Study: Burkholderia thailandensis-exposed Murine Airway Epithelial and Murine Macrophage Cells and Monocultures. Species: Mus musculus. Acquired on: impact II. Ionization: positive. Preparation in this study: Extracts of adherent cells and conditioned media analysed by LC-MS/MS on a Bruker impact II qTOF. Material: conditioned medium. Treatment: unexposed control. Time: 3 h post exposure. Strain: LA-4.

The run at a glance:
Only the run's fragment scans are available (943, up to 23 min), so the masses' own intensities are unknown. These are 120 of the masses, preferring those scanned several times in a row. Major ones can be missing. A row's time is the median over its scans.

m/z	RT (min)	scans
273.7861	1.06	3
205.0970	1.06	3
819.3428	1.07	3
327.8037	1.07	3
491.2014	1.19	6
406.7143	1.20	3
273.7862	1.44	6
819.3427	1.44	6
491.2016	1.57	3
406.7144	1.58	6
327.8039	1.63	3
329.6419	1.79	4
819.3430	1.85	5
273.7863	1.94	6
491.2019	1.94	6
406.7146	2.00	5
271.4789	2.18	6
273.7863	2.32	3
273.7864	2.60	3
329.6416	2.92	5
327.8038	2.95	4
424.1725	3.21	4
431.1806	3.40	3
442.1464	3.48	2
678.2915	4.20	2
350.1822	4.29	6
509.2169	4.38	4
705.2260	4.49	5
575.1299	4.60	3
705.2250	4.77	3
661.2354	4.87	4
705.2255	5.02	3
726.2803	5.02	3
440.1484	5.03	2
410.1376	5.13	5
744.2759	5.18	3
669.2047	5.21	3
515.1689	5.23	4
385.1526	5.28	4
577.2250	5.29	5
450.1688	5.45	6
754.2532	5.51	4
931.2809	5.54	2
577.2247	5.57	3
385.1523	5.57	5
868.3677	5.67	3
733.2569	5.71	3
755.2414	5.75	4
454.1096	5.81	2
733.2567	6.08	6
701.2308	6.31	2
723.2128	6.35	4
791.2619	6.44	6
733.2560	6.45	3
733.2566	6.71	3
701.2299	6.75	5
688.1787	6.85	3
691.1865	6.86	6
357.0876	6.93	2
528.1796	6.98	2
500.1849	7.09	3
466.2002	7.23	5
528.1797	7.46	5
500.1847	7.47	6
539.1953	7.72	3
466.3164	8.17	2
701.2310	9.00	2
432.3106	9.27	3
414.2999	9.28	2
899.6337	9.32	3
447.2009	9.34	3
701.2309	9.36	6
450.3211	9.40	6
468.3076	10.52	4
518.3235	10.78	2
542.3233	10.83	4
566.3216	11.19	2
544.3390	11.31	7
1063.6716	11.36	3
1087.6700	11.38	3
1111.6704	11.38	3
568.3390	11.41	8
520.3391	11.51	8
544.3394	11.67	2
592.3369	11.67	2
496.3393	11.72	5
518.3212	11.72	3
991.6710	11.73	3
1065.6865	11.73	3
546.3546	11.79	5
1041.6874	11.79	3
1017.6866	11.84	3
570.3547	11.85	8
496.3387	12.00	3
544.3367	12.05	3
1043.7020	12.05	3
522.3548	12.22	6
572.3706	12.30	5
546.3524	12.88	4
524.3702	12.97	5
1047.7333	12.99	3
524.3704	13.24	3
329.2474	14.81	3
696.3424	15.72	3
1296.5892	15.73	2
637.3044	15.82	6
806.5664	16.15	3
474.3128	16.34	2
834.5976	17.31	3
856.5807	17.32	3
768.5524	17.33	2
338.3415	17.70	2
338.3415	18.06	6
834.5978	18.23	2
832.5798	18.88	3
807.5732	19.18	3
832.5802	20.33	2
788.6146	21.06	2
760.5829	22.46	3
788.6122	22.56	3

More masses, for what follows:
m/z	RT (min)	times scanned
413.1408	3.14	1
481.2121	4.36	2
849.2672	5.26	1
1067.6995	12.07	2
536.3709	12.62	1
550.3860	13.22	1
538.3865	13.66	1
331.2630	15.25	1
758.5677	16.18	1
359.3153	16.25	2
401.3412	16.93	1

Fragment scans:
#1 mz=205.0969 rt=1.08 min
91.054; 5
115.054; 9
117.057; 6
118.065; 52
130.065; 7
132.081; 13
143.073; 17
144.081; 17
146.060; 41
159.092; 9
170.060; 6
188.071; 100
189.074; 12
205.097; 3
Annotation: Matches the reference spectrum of Tryptophan. Formula C11H12N2O2, ion [M+H]+, structure C(N)(Cc1c[nH]c2ccccc12)C(=O)O.
Annotated peaks: m/z 205.097 C11H13N2O2+ precursor | m/z 188.071 C11H10NO2+ | m/z 170.060 C11H8NO+ | m/z 159.092 C10H11N2+ tryptophan immonium | m/z 146.060 C9H8NO+ | m/z 144.081 C10H10N+ | m/z 143.073 C10H9N+• | m/z 132.081 C9H10N+ | m/z 130.065 C9H8N+ indolylmethyl (quinolinium) | m/z 118.065 C8H8N+ | m/z 115.054 C9H7+ | m/z 91.054 C7H7+

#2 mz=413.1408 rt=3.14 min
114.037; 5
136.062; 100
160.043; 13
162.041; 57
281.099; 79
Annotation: Likely N6-Threonylcarbamoyladenosine, CC(O)C(NC(=O)Nc1ncnc2c1ncn2C1OC(CO)C(O)C1O)C(=O)O (C15H20N6O8, [M+H]+). Class: Purine nucleosides.
Candidates for C15H20N6O8 [M+H]+, with the chance of each: N6-Threonylcarbamoyladenosine, CC(O)C(NC(=O)Nc1ncnc2c1ncn2C1OC(CO)C(O)C1O)C(=O)O: 0.75 | not listed: 0.25
Annotated peaks: m/z 281.099 C10H13N6O4+ | m/z 162.041 C6H4N5O+ | m/z 136.062 C5H6N5+ protonated adenine

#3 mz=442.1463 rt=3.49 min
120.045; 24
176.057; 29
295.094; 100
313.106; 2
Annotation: C19H19N7O6, seen as [M+H]+; assigned to folic acid, Nc1nc(=O)c2nc(CNc3ccc(C(=O)NC(CCC(=O)O)C(=O)O)cc3)cnc2[nH]1.
Candidates for C19H19N7O6 [M+H]+, with the chance of each: folic acid, Nc1nc(=O)c2nc(CNc3ccc(C(=O)NC(CCC(=O)O)C(=O)O)cc3)cnc2[nH]1: 0.98 | not listed: 0.02
Annotated peaks: m/z 295.094 C14H11N6O2+ | m/z 176.057 C7H6N5O+ | m/z 120.045 C7H6NO+

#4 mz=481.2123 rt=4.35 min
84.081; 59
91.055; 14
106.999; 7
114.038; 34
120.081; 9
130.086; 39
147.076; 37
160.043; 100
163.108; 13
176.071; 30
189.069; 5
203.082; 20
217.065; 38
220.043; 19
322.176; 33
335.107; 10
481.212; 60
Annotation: [M+H]+ of C22H32N4O6S; best candidate, uncertain: penicilloyl polylysine, CC1(C)SC(C(NC(=O)Cc2ccccc2)C(=O)NCCCCC(N)C(=O)O)NC1C(=O)O. Class: Carboxylic acids and derivatives.
Candidates for C22H32N4O6S [M+H]+, with the chance of each: penicilloyl polylysine, CC1(C)SC(C(NC(=O)Cc2ccccc2)C(=O)NCCCCC(N)C(=O)O)NC1C(=O)O: 0.58 | not listed: 0.42
Annotated peaks: m/z 481.212 C22H33N4O6S+ precursor | m/z 335.107 C16H19N2O4S+ | m/z 322.176 C16H24N3O4+ | m/z 220.043 C11H10NO2S+ | m/z 203.082 C11H11N2O2+ | m/z 176.071 C10H10NO2+ | m/z 163.108 C6H15N2O3+ | m/z 160.043 C6H10NO2S+ | m/z 147.076 C5H11N2O3+ | m/z 130.086 C6H12NO2+ | m/z 120.081 C8H10N+ | m/z 114.038 C5H8NS+ | m/z 91.055 C7H7+ | m/z 84.081 C5H10N+

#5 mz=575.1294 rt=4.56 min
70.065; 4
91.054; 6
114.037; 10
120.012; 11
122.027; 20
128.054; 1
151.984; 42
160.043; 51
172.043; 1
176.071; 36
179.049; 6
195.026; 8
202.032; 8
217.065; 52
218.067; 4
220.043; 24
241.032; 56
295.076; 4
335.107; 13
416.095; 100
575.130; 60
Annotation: Likely CC1(C)SC(C(NC(=O)Cc2ccccc2)C(=O)NC(CSSCC(N)C(=O)O)C(=O)O)NC1C(=O)O or a close isomer (C22H30N4O8S3, [M+H]+).
Annotated peaks: m/z 575.130 C22H31N4O8S3+ precursor | m/z 416.095 C16H22N3O6S2+ | m/z 335.107 C16H19N2O4S+ | m/z 220.043 C11H10NO2S+ | m/z 176.071 C10H10NO2+ | m/z 160.043 C6H10NO2S+ | m/z 122.027 C3H8NO2S+ | m/z 120.012 C3H6NO2S+ | m/z 114.037 C5H8NS+ | m/z 91.054 C7H7+

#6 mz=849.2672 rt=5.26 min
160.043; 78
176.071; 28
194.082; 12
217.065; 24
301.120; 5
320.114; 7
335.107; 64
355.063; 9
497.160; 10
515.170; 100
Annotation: [2M+H]+ of C19H24N2O7S; a weak lead is Furbucillin, CC(C)CC(OC(=O)c1ccco1)C(=O)NC1C(=O)N2C1SC(C)(C)C2C(=O)O or something close to it. Another ion of the same compound would help confirm this.
Annotated peaks: m/z 194.082 C10H12NO3+ | m/z 176.071 C10H10NO2+ | m/z 160.043 C6H10NO2S+

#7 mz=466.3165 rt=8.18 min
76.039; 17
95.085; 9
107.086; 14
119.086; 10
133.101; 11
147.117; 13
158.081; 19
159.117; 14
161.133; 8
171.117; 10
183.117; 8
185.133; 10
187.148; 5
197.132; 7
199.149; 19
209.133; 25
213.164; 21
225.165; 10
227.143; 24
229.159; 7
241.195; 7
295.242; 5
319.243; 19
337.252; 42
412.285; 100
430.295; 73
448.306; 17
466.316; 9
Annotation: [M+H]+ of glycocholic acid (C26H43NO6); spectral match. CC(CCC(=O)NCC(=O)O)C1CCC2C3C(O)CC4CC(O)CCC4(C)C3CC(O)C12C. Compound class: Lipids and lipid-like molecules / Steroids and steroid derivatives.
Annotated peaks: m/z 466.316 C26H44NO6+ precursor | m/z 448.306 C26H42NO5+ | m/z 430.295 C26H40NO4+ | m/z 412.285 C26H38NO3+ | m/z 337.252 C24H33O+ | m/z 319.243 C24H31+ | m/z 241.195 C18H25+ | m/z 227.143 C16H19O+ | m/z 225.165 C17H21+ | m/z 213.164 C16H21+ | m/z 209.133 C16H17+ | m/z 199.149 C15H19+ | m/z 187.148 C14H19+ | m/z 185.133 C14H17+ | m/z 183.117 C14H15+ | m/z 171.117 C13H15+ | m/z 161.133 C12H17+ | m/z 159.117 C12H15+ | m/z 158.081 C7H12NO3+ | m/z 147.117 C11H15+ | m/z 133.101 C10H13+ | m/z 119.086 C9H11+ | m/z 107.086 C8H11+ | m/z 95.085 C7H11+ | m/z 76.039 C2H6NO2+

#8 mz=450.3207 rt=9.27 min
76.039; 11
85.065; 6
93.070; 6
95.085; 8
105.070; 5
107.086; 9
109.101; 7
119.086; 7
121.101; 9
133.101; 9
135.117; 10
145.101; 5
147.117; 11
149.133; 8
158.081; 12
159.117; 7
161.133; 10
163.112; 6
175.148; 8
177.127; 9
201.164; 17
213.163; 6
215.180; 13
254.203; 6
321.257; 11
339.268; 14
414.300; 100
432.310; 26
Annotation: Putatively Glycoursodeoxycholic acid (C26H43NO5, [M+H]+): C(=O)(O)CNC(=O)CCC(C)C1CCC2C3C(O)CC4CC(O)CCC4(C)C3CCC12C The isomer glycodeoxycholic acid (CC(CCC(=O)NCC(=O)O)C1CCC2C3CCC4CC(O)CCC4(C)C3CC(O)C12C) fits about as well.
Annotated peaks: m/z 432.310 C26H42NO4+ | m/z 414.300 C26H40NO3+ | m/z 339.268 C24H35O+ | m/z 321.257 C24H33+ | m/z 215.180 C16H23+ | m/z 213.163 C16H21+ | m/z 201.164 C15H21+ | m/z 177.127 C12H17O+ | m/z 175.148 C13H19+ | m/z 163.112 C11H15O+ | m/z 161.133 C12H17+ | m/z 159.117 C12H15+ | m/z 158.081 C7H12NO3+ | m/z 149.133 C11H17+ | m/z 147.117 C11H15+ | m/z 145.101 C11H13+ | m/z 135.117 C10H15+ | m/z 133.101 C10H13+ | m/z 121.101 C9H13+ | m/z 119.086 C9H11+ | m/z 109.101 C8H13+ | m/z 107.086 C8H11+ | m/z 105.070 C8H9+ | m/z 95.085 C7H11+ | m/z 93.070 C7H9+ | m/z 85.065 C5H9O+ | m/z 76.039 C2H6NO2+

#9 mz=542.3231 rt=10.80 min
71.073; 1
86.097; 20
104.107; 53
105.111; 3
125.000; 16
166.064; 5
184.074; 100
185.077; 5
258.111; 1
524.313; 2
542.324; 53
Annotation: Level 3: LPC 20:5 | C28H48NO7P | [M+H]+.
Annotated peaks: m/z 542.324 C28H49NO7P+ precursor | m/z 184.074 C5H15NO4P+ | m/z 166.064 C5H13NO3P+ | m/z 125.000 C2H6O4P+ | m/z 104.107 C5H14NO+ | m/z 86.097 C5H12N+

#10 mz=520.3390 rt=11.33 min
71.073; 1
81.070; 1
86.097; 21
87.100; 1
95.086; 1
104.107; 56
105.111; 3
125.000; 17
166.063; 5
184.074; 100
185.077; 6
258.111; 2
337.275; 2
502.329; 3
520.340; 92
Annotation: Fragments are those of a lysophosphatidylcholine. Mass fits LPC 18:2, C26H50NO7P, as [M+H]+.
Annotated peaks: m/z 520.340 C26H51NO7P+ precursor | m/z 184.074 C5H15NO4P+ | m/z 166.063 C5H13NO3P+ | m/z 125.000 C2H6O4P+ | m/z 104.107 C5H14NO+ | m/z 86.097 C5H12N+

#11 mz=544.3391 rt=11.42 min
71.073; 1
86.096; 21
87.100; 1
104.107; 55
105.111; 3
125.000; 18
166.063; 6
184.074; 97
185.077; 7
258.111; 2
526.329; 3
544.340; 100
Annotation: lysophosphatidylcholine; LPC 20:4; C28H50NO7P; [M+H]+.
Annotated peaks: m/z 544.340 C28H51NO7P+ precursor | m/z 184.074 C5H15NO4P+ | m/z 166.063 C5H13NO3P+ | m/z 125.000 C2H6O4P+ | m/z 104.107 C5H14NO+ | m/z 86.096 C5H12N+

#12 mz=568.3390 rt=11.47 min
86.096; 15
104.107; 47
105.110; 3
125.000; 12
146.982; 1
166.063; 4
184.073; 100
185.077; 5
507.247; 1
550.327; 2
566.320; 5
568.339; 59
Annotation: LPC 22:6, C30H50NO7P, [M+H]+; lysophosphatidylcholine by its class-specific fragments.
Annotated peaks: m/z 568.339 C30H51NO7P+ precursor | m/z 184.073 C5H15NO4P+ | m/z 125.000 C2H6O4P+ | m/z 104.107 C5H14NO+ | m/z 86.096 C5H12N+

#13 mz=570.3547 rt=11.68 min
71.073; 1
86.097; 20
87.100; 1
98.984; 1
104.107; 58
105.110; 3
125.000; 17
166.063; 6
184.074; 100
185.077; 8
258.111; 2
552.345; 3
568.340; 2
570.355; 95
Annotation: Lipid: LPC 22:5 (C30H52NO7P, [M+H]+).
Annotated peaks: m/z 570.355 C30H53NO7P+ precursor | m/z 184.074 C5H15NO4P+ | m/z 166.063 C5H13NO3P+ | m/z 125.000 C2H6O4P+ | m/z 104.107 C5H14NO+ | m/z 86.097 C5H12N+

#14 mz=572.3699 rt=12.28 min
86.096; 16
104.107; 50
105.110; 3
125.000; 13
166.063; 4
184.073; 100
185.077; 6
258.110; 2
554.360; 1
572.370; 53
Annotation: Lipid: LPC 22:4 (C30H54NO7P, [M+H]+).
Annotated peaks: m/z 572.370 C30H55NO7P+ precursor | m/z 184.073 C5H15NO4P+ | m/z 125.000 C2H6O4P+ | m/z 104.107 C5H14NO+ | m/z 86.096 C5H12N+

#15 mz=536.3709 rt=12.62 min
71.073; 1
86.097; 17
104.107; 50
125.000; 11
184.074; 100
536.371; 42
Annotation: LPC 19:1, C27H54NO7P, [M+H]+; lysophosphatidylcholine by its class-specific fragments.
Annotated peaks: m/z 536.371 C27H55NO7P+ precursor | m/z 184.074 C5H15NO4P+ | m/z 125.000 C2H6O4P+ | m/z 104.107 C5H14NO+ | m/z 86.097 C5H12N+

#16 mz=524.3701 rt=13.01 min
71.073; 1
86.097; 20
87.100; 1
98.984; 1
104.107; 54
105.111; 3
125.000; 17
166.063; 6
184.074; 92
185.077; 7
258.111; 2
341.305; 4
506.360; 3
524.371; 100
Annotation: Lipid: LPC 18:0 (C26H54NO7P, [M+H]+).
Annotated peaks: m/z 524.371 C26H55NO7P+ precursor | m/z 184.074 C5H15NO4P+ | m/z 166.063 C5H13NO3P+ | m/z 125.000 C2H6O4P+ | m/z 104.107 C5H14NO+ | m/z 86.097 C5H12N+

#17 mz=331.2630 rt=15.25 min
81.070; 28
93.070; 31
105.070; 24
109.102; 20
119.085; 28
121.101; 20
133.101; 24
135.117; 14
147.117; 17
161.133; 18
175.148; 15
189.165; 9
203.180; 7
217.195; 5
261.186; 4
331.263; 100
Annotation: A weak lead: FA 22:4;O, C22H36O3, [M+H-H2O]+.
Annotated peaks: m/z 331.263 C22H35O2+ precursor | m/z 261.186 C17H25O2+ | m/z 217.195 C16H25+ | m/z 203.180 C15H23+ | m/z 189.165 C14H21+ | m/z 175.148 C13H19+ | m/z 161.133 C12H17+ | m/z 147.117 C11H15+ | m/z 135.117 C10H15+ | m/z 133.101 C10H13+ | m/z 121.101 C9H13+ | m/z 119.085 C9H11+ | m/z 109.102 C8H13+ | m/z 105.070 C8H9+ | m/z 93.070 C7H9+ | m/z 81.070 C6H9+

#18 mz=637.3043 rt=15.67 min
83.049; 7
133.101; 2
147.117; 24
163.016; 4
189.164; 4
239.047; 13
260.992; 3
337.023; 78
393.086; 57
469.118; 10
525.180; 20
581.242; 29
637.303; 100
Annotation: [M+H]+ of C33H50O8P2; best candidate, uncertain: CC(C)(C)c1ccc(OP2(=O)OCC3(CO2)COP(=O)(Oc2ccc(C(C)(C)C)cc2C(C)(C)C)OC3)c(C(C)(C)C)c1.
Candidates for C33H50O8P2 [M+H]+, with the chance of each: CC(C)(C)c1ccc(OP2(=O)OCC3(CO2)COP(=O)(Oc2ccc(C(C)(C)C)cc2C(C)(C)C)OC3)c(C(C)(C)C)c1: 0.64 | not listed: 0.36
Annotated peaks: m/z 637.303 C33H51O8P2+ precursor | m/z 581.242 C29H43O8P2+ | m/z 525.180 C25H35O8P2+ | m/z 469.118 C21H27O8P2+ | m/z 393.086 C15H23O8P2+ | m/z 337.023 C11H15O8P2+ | m/z 239.047 C11H12O4P+ | m/z 189.164 C14H21+ | m/z 163.016 C5H8O4P+ | m/z 147.117 C11H15+ | m/z 83.049 C5H7O+

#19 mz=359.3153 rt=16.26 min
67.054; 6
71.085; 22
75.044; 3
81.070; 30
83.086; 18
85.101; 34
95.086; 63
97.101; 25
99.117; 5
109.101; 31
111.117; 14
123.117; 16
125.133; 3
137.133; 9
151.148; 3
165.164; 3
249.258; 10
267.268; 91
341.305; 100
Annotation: [M+H]+ of C21H42O4. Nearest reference: MG 18:0; the fit is partial. Branching and the place of the chain on the backbone are not determined.
Annotated peaks: m/z 341.305 C21H41O3+ | m/z 267.268 C18H35O+ | m/z 249.258 C18H33+ | m/z 165.164 C12H21+ | m/z 151.148 C11H19+ | m/z 137.133 C10H17+ | m/z 125.133 C9H17+ | m/z 123.117 C9H15+ | m/z 111.117 C8H15+ | m/z 109.101 C8H13+ | m/z 99.117 C7H15+ | m/z 97.101 C7H13+ | m/z 95.086 C7H11+ | m/z 85.101 C6H13+ | m/z 83.086 C6H11+ | m/z 81.070 C6H9+ | m/z 75.044 C3H7O2+ | m/z 71.085 C5H11+ | m/z 67.054 C5H7+

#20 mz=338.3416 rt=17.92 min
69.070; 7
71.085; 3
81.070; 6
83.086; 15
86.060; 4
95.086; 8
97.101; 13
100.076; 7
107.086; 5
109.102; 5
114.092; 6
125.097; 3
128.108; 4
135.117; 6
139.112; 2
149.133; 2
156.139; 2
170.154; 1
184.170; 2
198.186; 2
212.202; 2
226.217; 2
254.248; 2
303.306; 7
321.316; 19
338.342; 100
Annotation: [M+H]+ of C22H43NO. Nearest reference: FA 22:1 amide; the fit is partial.
Annotated peaks: m/z 338.342 C22H44NO+ precursor | m/z 321.316 C22H41O+ | m/z 303.306 C22H39+ | m/z 254.248 C16H32NO+ | m/z 226.217 C14H28NO+ | m/z 212.202 C13H26NO+ | m/z 184.170 C11H22NO+ | m/z 170.154 C10H20NO+ | m/z 156.139 C9H18NO+ | m/z 149.133 C11H17+ | m/z 139.112 C9H15O+ | m/z 135.117 C10H15+ | m/z 128.108 C7H14NO+ | m/z 125.097 C8H13O+ | m/z 114.092 C6H12NO+ | m/z 109.102 C8H13+ | m/z 107.086 C8H11+ | m/z 100.076 C5H10NO+ | m/z 97.101 C7H13+ | m/z 95.086 C7H11+ | m/z 86.060 C4H8NO+ | m/z 83.086 C6H11+ | m/z 81.070 C6H9+ | m/z 71.085 C5H11+ | m/z 69.070 C5H9+

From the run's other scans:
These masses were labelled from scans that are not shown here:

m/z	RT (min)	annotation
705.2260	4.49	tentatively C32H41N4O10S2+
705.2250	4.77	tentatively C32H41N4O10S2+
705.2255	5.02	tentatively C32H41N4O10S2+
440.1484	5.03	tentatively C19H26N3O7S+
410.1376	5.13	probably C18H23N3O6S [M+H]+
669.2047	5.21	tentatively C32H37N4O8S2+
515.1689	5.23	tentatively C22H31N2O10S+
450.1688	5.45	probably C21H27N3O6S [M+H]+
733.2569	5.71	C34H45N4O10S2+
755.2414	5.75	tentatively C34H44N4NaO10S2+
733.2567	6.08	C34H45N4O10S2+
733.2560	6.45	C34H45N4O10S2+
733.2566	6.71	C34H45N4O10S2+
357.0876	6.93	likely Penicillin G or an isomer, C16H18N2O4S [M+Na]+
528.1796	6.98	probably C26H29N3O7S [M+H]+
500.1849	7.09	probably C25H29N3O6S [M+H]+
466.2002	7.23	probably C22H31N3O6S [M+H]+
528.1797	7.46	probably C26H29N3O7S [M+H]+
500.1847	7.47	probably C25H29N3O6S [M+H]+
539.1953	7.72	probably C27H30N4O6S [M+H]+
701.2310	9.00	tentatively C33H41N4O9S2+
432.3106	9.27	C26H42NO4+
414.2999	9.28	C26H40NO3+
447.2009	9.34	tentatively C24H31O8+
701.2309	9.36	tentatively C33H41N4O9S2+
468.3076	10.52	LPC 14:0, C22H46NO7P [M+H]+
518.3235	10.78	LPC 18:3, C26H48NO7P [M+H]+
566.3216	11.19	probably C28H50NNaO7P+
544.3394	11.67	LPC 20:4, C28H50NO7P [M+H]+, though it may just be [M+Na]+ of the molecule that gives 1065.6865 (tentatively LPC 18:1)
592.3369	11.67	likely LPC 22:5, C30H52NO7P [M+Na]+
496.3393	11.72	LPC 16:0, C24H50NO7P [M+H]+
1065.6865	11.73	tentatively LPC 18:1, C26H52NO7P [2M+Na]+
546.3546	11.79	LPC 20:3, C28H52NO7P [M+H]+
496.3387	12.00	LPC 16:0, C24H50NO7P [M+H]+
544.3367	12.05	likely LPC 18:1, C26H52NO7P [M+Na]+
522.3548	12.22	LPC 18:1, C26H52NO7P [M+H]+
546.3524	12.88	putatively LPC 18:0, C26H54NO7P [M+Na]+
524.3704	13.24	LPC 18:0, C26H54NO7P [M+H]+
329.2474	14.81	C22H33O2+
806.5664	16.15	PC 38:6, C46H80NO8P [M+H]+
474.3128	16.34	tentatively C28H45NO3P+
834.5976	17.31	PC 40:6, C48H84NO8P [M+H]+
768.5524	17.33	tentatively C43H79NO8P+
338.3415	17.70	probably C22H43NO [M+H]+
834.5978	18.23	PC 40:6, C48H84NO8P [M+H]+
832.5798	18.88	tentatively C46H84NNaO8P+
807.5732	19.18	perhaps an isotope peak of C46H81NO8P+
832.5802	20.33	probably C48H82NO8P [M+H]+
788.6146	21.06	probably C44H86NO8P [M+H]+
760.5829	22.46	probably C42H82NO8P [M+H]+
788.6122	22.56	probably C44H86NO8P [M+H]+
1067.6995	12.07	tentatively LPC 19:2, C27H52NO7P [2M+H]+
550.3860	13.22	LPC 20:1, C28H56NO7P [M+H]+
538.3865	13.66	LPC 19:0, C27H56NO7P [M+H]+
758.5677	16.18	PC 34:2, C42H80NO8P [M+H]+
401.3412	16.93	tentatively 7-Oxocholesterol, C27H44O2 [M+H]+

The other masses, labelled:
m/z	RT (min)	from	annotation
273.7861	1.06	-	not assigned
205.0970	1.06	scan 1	putatively Tryptophan, C11H12N2O2 [M+H]+
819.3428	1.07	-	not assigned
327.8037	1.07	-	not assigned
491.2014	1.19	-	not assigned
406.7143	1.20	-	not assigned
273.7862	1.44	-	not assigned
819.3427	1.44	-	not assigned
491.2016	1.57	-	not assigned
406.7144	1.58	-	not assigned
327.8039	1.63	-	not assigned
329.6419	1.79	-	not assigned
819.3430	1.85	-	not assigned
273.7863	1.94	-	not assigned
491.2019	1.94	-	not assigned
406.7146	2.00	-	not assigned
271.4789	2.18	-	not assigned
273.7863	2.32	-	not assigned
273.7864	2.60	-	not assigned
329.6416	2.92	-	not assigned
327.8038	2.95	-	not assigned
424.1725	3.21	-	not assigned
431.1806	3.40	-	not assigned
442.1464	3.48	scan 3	folic acid, C19H19N7O6 [M+H]+
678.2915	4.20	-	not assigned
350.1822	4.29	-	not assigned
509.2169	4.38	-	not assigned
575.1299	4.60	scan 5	likely CC1(C)SC(C(NC(=O)Cc2ccccc2)C(=O)NC(CSSCC(N)C(=O)O)C(=O)O)NC1C(=O)O or an isomer, C22H30N4O8S3 [M+H]+
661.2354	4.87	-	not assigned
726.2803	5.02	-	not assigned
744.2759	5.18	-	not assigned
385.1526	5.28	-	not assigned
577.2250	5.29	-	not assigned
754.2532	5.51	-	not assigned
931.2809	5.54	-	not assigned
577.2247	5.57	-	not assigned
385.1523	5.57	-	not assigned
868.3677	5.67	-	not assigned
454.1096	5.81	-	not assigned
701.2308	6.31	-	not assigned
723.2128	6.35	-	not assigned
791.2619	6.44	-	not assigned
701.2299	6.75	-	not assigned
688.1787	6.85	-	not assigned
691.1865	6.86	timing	probably [2M+Na]+ of the molecule that gives 357.0876 (likely Penicillin G or an isomer)
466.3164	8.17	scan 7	putatively glycocholic acid, C26H43NO6 [M+H]+
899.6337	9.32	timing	probably [2M+H]+ of the molecule that gives 450.3211 (putatively Glycoursodeoxycholic acid or an isomer)
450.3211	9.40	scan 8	putatively Glycoursodeoxycholic acid or an isomer, C26H43NO5 [M+H]+
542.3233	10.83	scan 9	LPC 20:5, C28H48NO7P [M+H]+
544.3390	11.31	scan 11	LPC 20:4, C28H50NO7P [M+H]+
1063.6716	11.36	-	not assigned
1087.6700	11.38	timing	probably [2M+H]+ of the molecule that gives 544.3390 (LPC 20:4)
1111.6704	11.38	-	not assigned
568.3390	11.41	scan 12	LPC 22:6, C30H50NO7P [M+H]+
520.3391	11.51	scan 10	LPC 18:2, C26H50NO7P [M+H]+
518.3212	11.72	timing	probably [M+Na]+ of the molecule that gives 496.3393 (LPC 16:0)
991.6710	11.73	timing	probably [2M+H]+ of the molecule that gives 496.3393 (LPC 16:0)
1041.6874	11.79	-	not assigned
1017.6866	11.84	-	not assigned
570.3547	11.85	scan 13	LPC 22:5, C30H52NO7P [M+H]+
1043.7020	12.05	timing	probably [2M+H]+ of the molecule that gives 544.3367 (likely LPC 18:1)
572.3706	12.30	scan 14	LPC 22:4, C30H54NO7P [M+H]+
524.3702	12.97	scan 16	LPC 18:0, C26H54NO7P [M+H]+
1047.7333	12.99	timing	probably [2M+H]+ of the molecule that gives 524.3702 (LPC 18:0)
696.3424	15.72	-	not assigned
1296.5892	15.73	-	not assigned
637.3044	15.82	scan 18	tentatively CC(C)(C)c1ccc(OP2(=O)OCC3(CO2)COP(=O)(Oc2ccc(C(C)(C)C)cc2C(C)(C)C)OC3)c(C(C)(C)C)c1, C33H50O8P2 [M+H]+, usually a lab contaminant
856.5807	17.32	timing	probably [M+Na]+ of the molecule that gives 834.5976 (PC 40:6)
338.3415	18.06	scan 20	tentatively FA 22:1 amide or an isomer, C22H43NO [M+H]+, usually a lab contaminant
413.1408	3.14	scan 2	likely N6-Threonylcarbamoyladenosine, C15H20N6O8 [M+H]+
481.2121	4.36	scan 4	tentatively penicilloyl polylysine, C22H32N4O6S [M+H]+
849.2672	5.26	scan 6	tentatively Furbucillin or an isomer, C19H24N2O7S [2M+H]+
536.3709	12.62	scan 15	LPC 19:1, C27H54NO7P [M+H]+
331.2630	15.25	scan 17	tentatively FA 22:4;O, C22H36O3 [M+H-H2O]+
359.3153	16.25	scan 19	tentatively MG 18:0 or an isomer, C21H42O4 [M+H]+

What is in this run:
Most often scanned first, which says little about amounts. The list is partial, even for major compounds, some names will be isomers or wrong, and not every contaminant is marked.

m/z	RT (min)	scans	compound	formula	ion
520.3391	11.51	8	LPC 18:2	C26H50NO7P	[M+H]+
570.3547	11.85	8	LPC 22:5	C30H52NO7P	[M+H]+
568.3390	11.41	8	LPC 22:6	C30H50NO7P	[M+H]+
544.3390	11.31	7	LPC 20:4	C28H50NO7P	[M+H]+
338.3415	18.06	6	tentatively FA 22:1 amide or an isomer, usually a lab contaminant	C22H43NO	[M+H]+
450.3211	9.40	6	putatively Glycoursodeoxycholic acid or an isomer	C26H43NO5	[M+H]+
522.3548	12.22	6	LPC 18:1	C26H52NO7P	[M+H]+
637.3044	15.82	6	tentatively CC(C)(C)c1ccc(OP2(=O)OCC3(CO2)COP(=O)(Oc2ccc(C(C)(C)C)cc2C(C)(C)C)OC3)c(C(C)(C)C)c1, usually a lab contaminant	C33H50O8P2	[M+H]+
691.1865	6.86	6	likely Penicillin G or an isomer	C16H18N2O4S	probably [2M+Na]+
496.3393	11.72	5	LPC 16:0	C24H50NO7P	[M+H]+
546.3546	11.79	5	LPC 20:3	C28H52NO7P	[M+H]+
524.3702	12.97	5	LPC 18:0	C26H54NO7P	[M+H]+
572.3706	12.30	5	LPC 22:4	C30H54NO7P	[M+H]+
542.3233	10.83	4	LPC 20:5	C28H48NO7P	[M+H]+
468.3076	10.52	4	LPC 14:0	C22H46NO7P	[M+H]+
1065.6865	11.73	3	tentatively LPC 18:1	C26H52NO7P	[2M+Na]+
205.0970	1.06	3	putatively Tryptophan	C11H12N2O2	[M+H]+
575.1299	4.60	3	likely CC1(C)SC(C(NC(=O)Cc2ccccc2)C(=O)NC(CSSCC(N)C(=O)O)C(=O)O)NC1C(=O)O or an isomer	C22H30N4O8S3	[M+H]+
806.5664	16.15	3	PC 38:6	C46H80NO8P	[M+H]+
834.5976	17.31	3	PC 40:6	C48H84NO8P	[M+H]+
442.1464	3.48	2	folic acid	C19H19N7O6	[M+H]+
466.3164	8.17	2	putatively glycocholic acid	C26H43NO6	[M+H]+
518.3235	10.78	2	LPC 18:3	C26H48NO7P	[M+H]+
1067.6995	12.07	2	tentatively LPC 19:2	C27H52NO7P	[2M+H]+
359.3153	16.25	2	tentatively MG 18:0 or an isomer	C21H42O4	[M+H]+
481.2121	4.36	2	tentatively penicilloyl polylysine	C22H32N4O6S	[M+H]+
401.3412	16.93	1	tentatively 7-Oxocholesterol	C27H44O2	[M+H]+
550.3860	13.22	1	LPC 20:1	C28H56NO7P	[M+H]+
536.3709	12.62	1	LPC 19:1	C27H54NO7P	[M+H]+
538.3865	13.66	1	LPC 19:0	C27H56NO7P	[M+H]+
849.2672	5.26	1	tentatively Furbucillin or an isomer	C19H24N2O7S	[2M+H]+
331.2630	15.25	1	tentatively FA 22:4;O	C22H36O3	[M+H-H2O]+
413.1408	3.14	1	likely N6-Threonylcarbamoyladenosine	C15H20N6O8	[M+H]+
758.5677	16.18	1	PC 34:2	C42H80NO8P	[M+H]+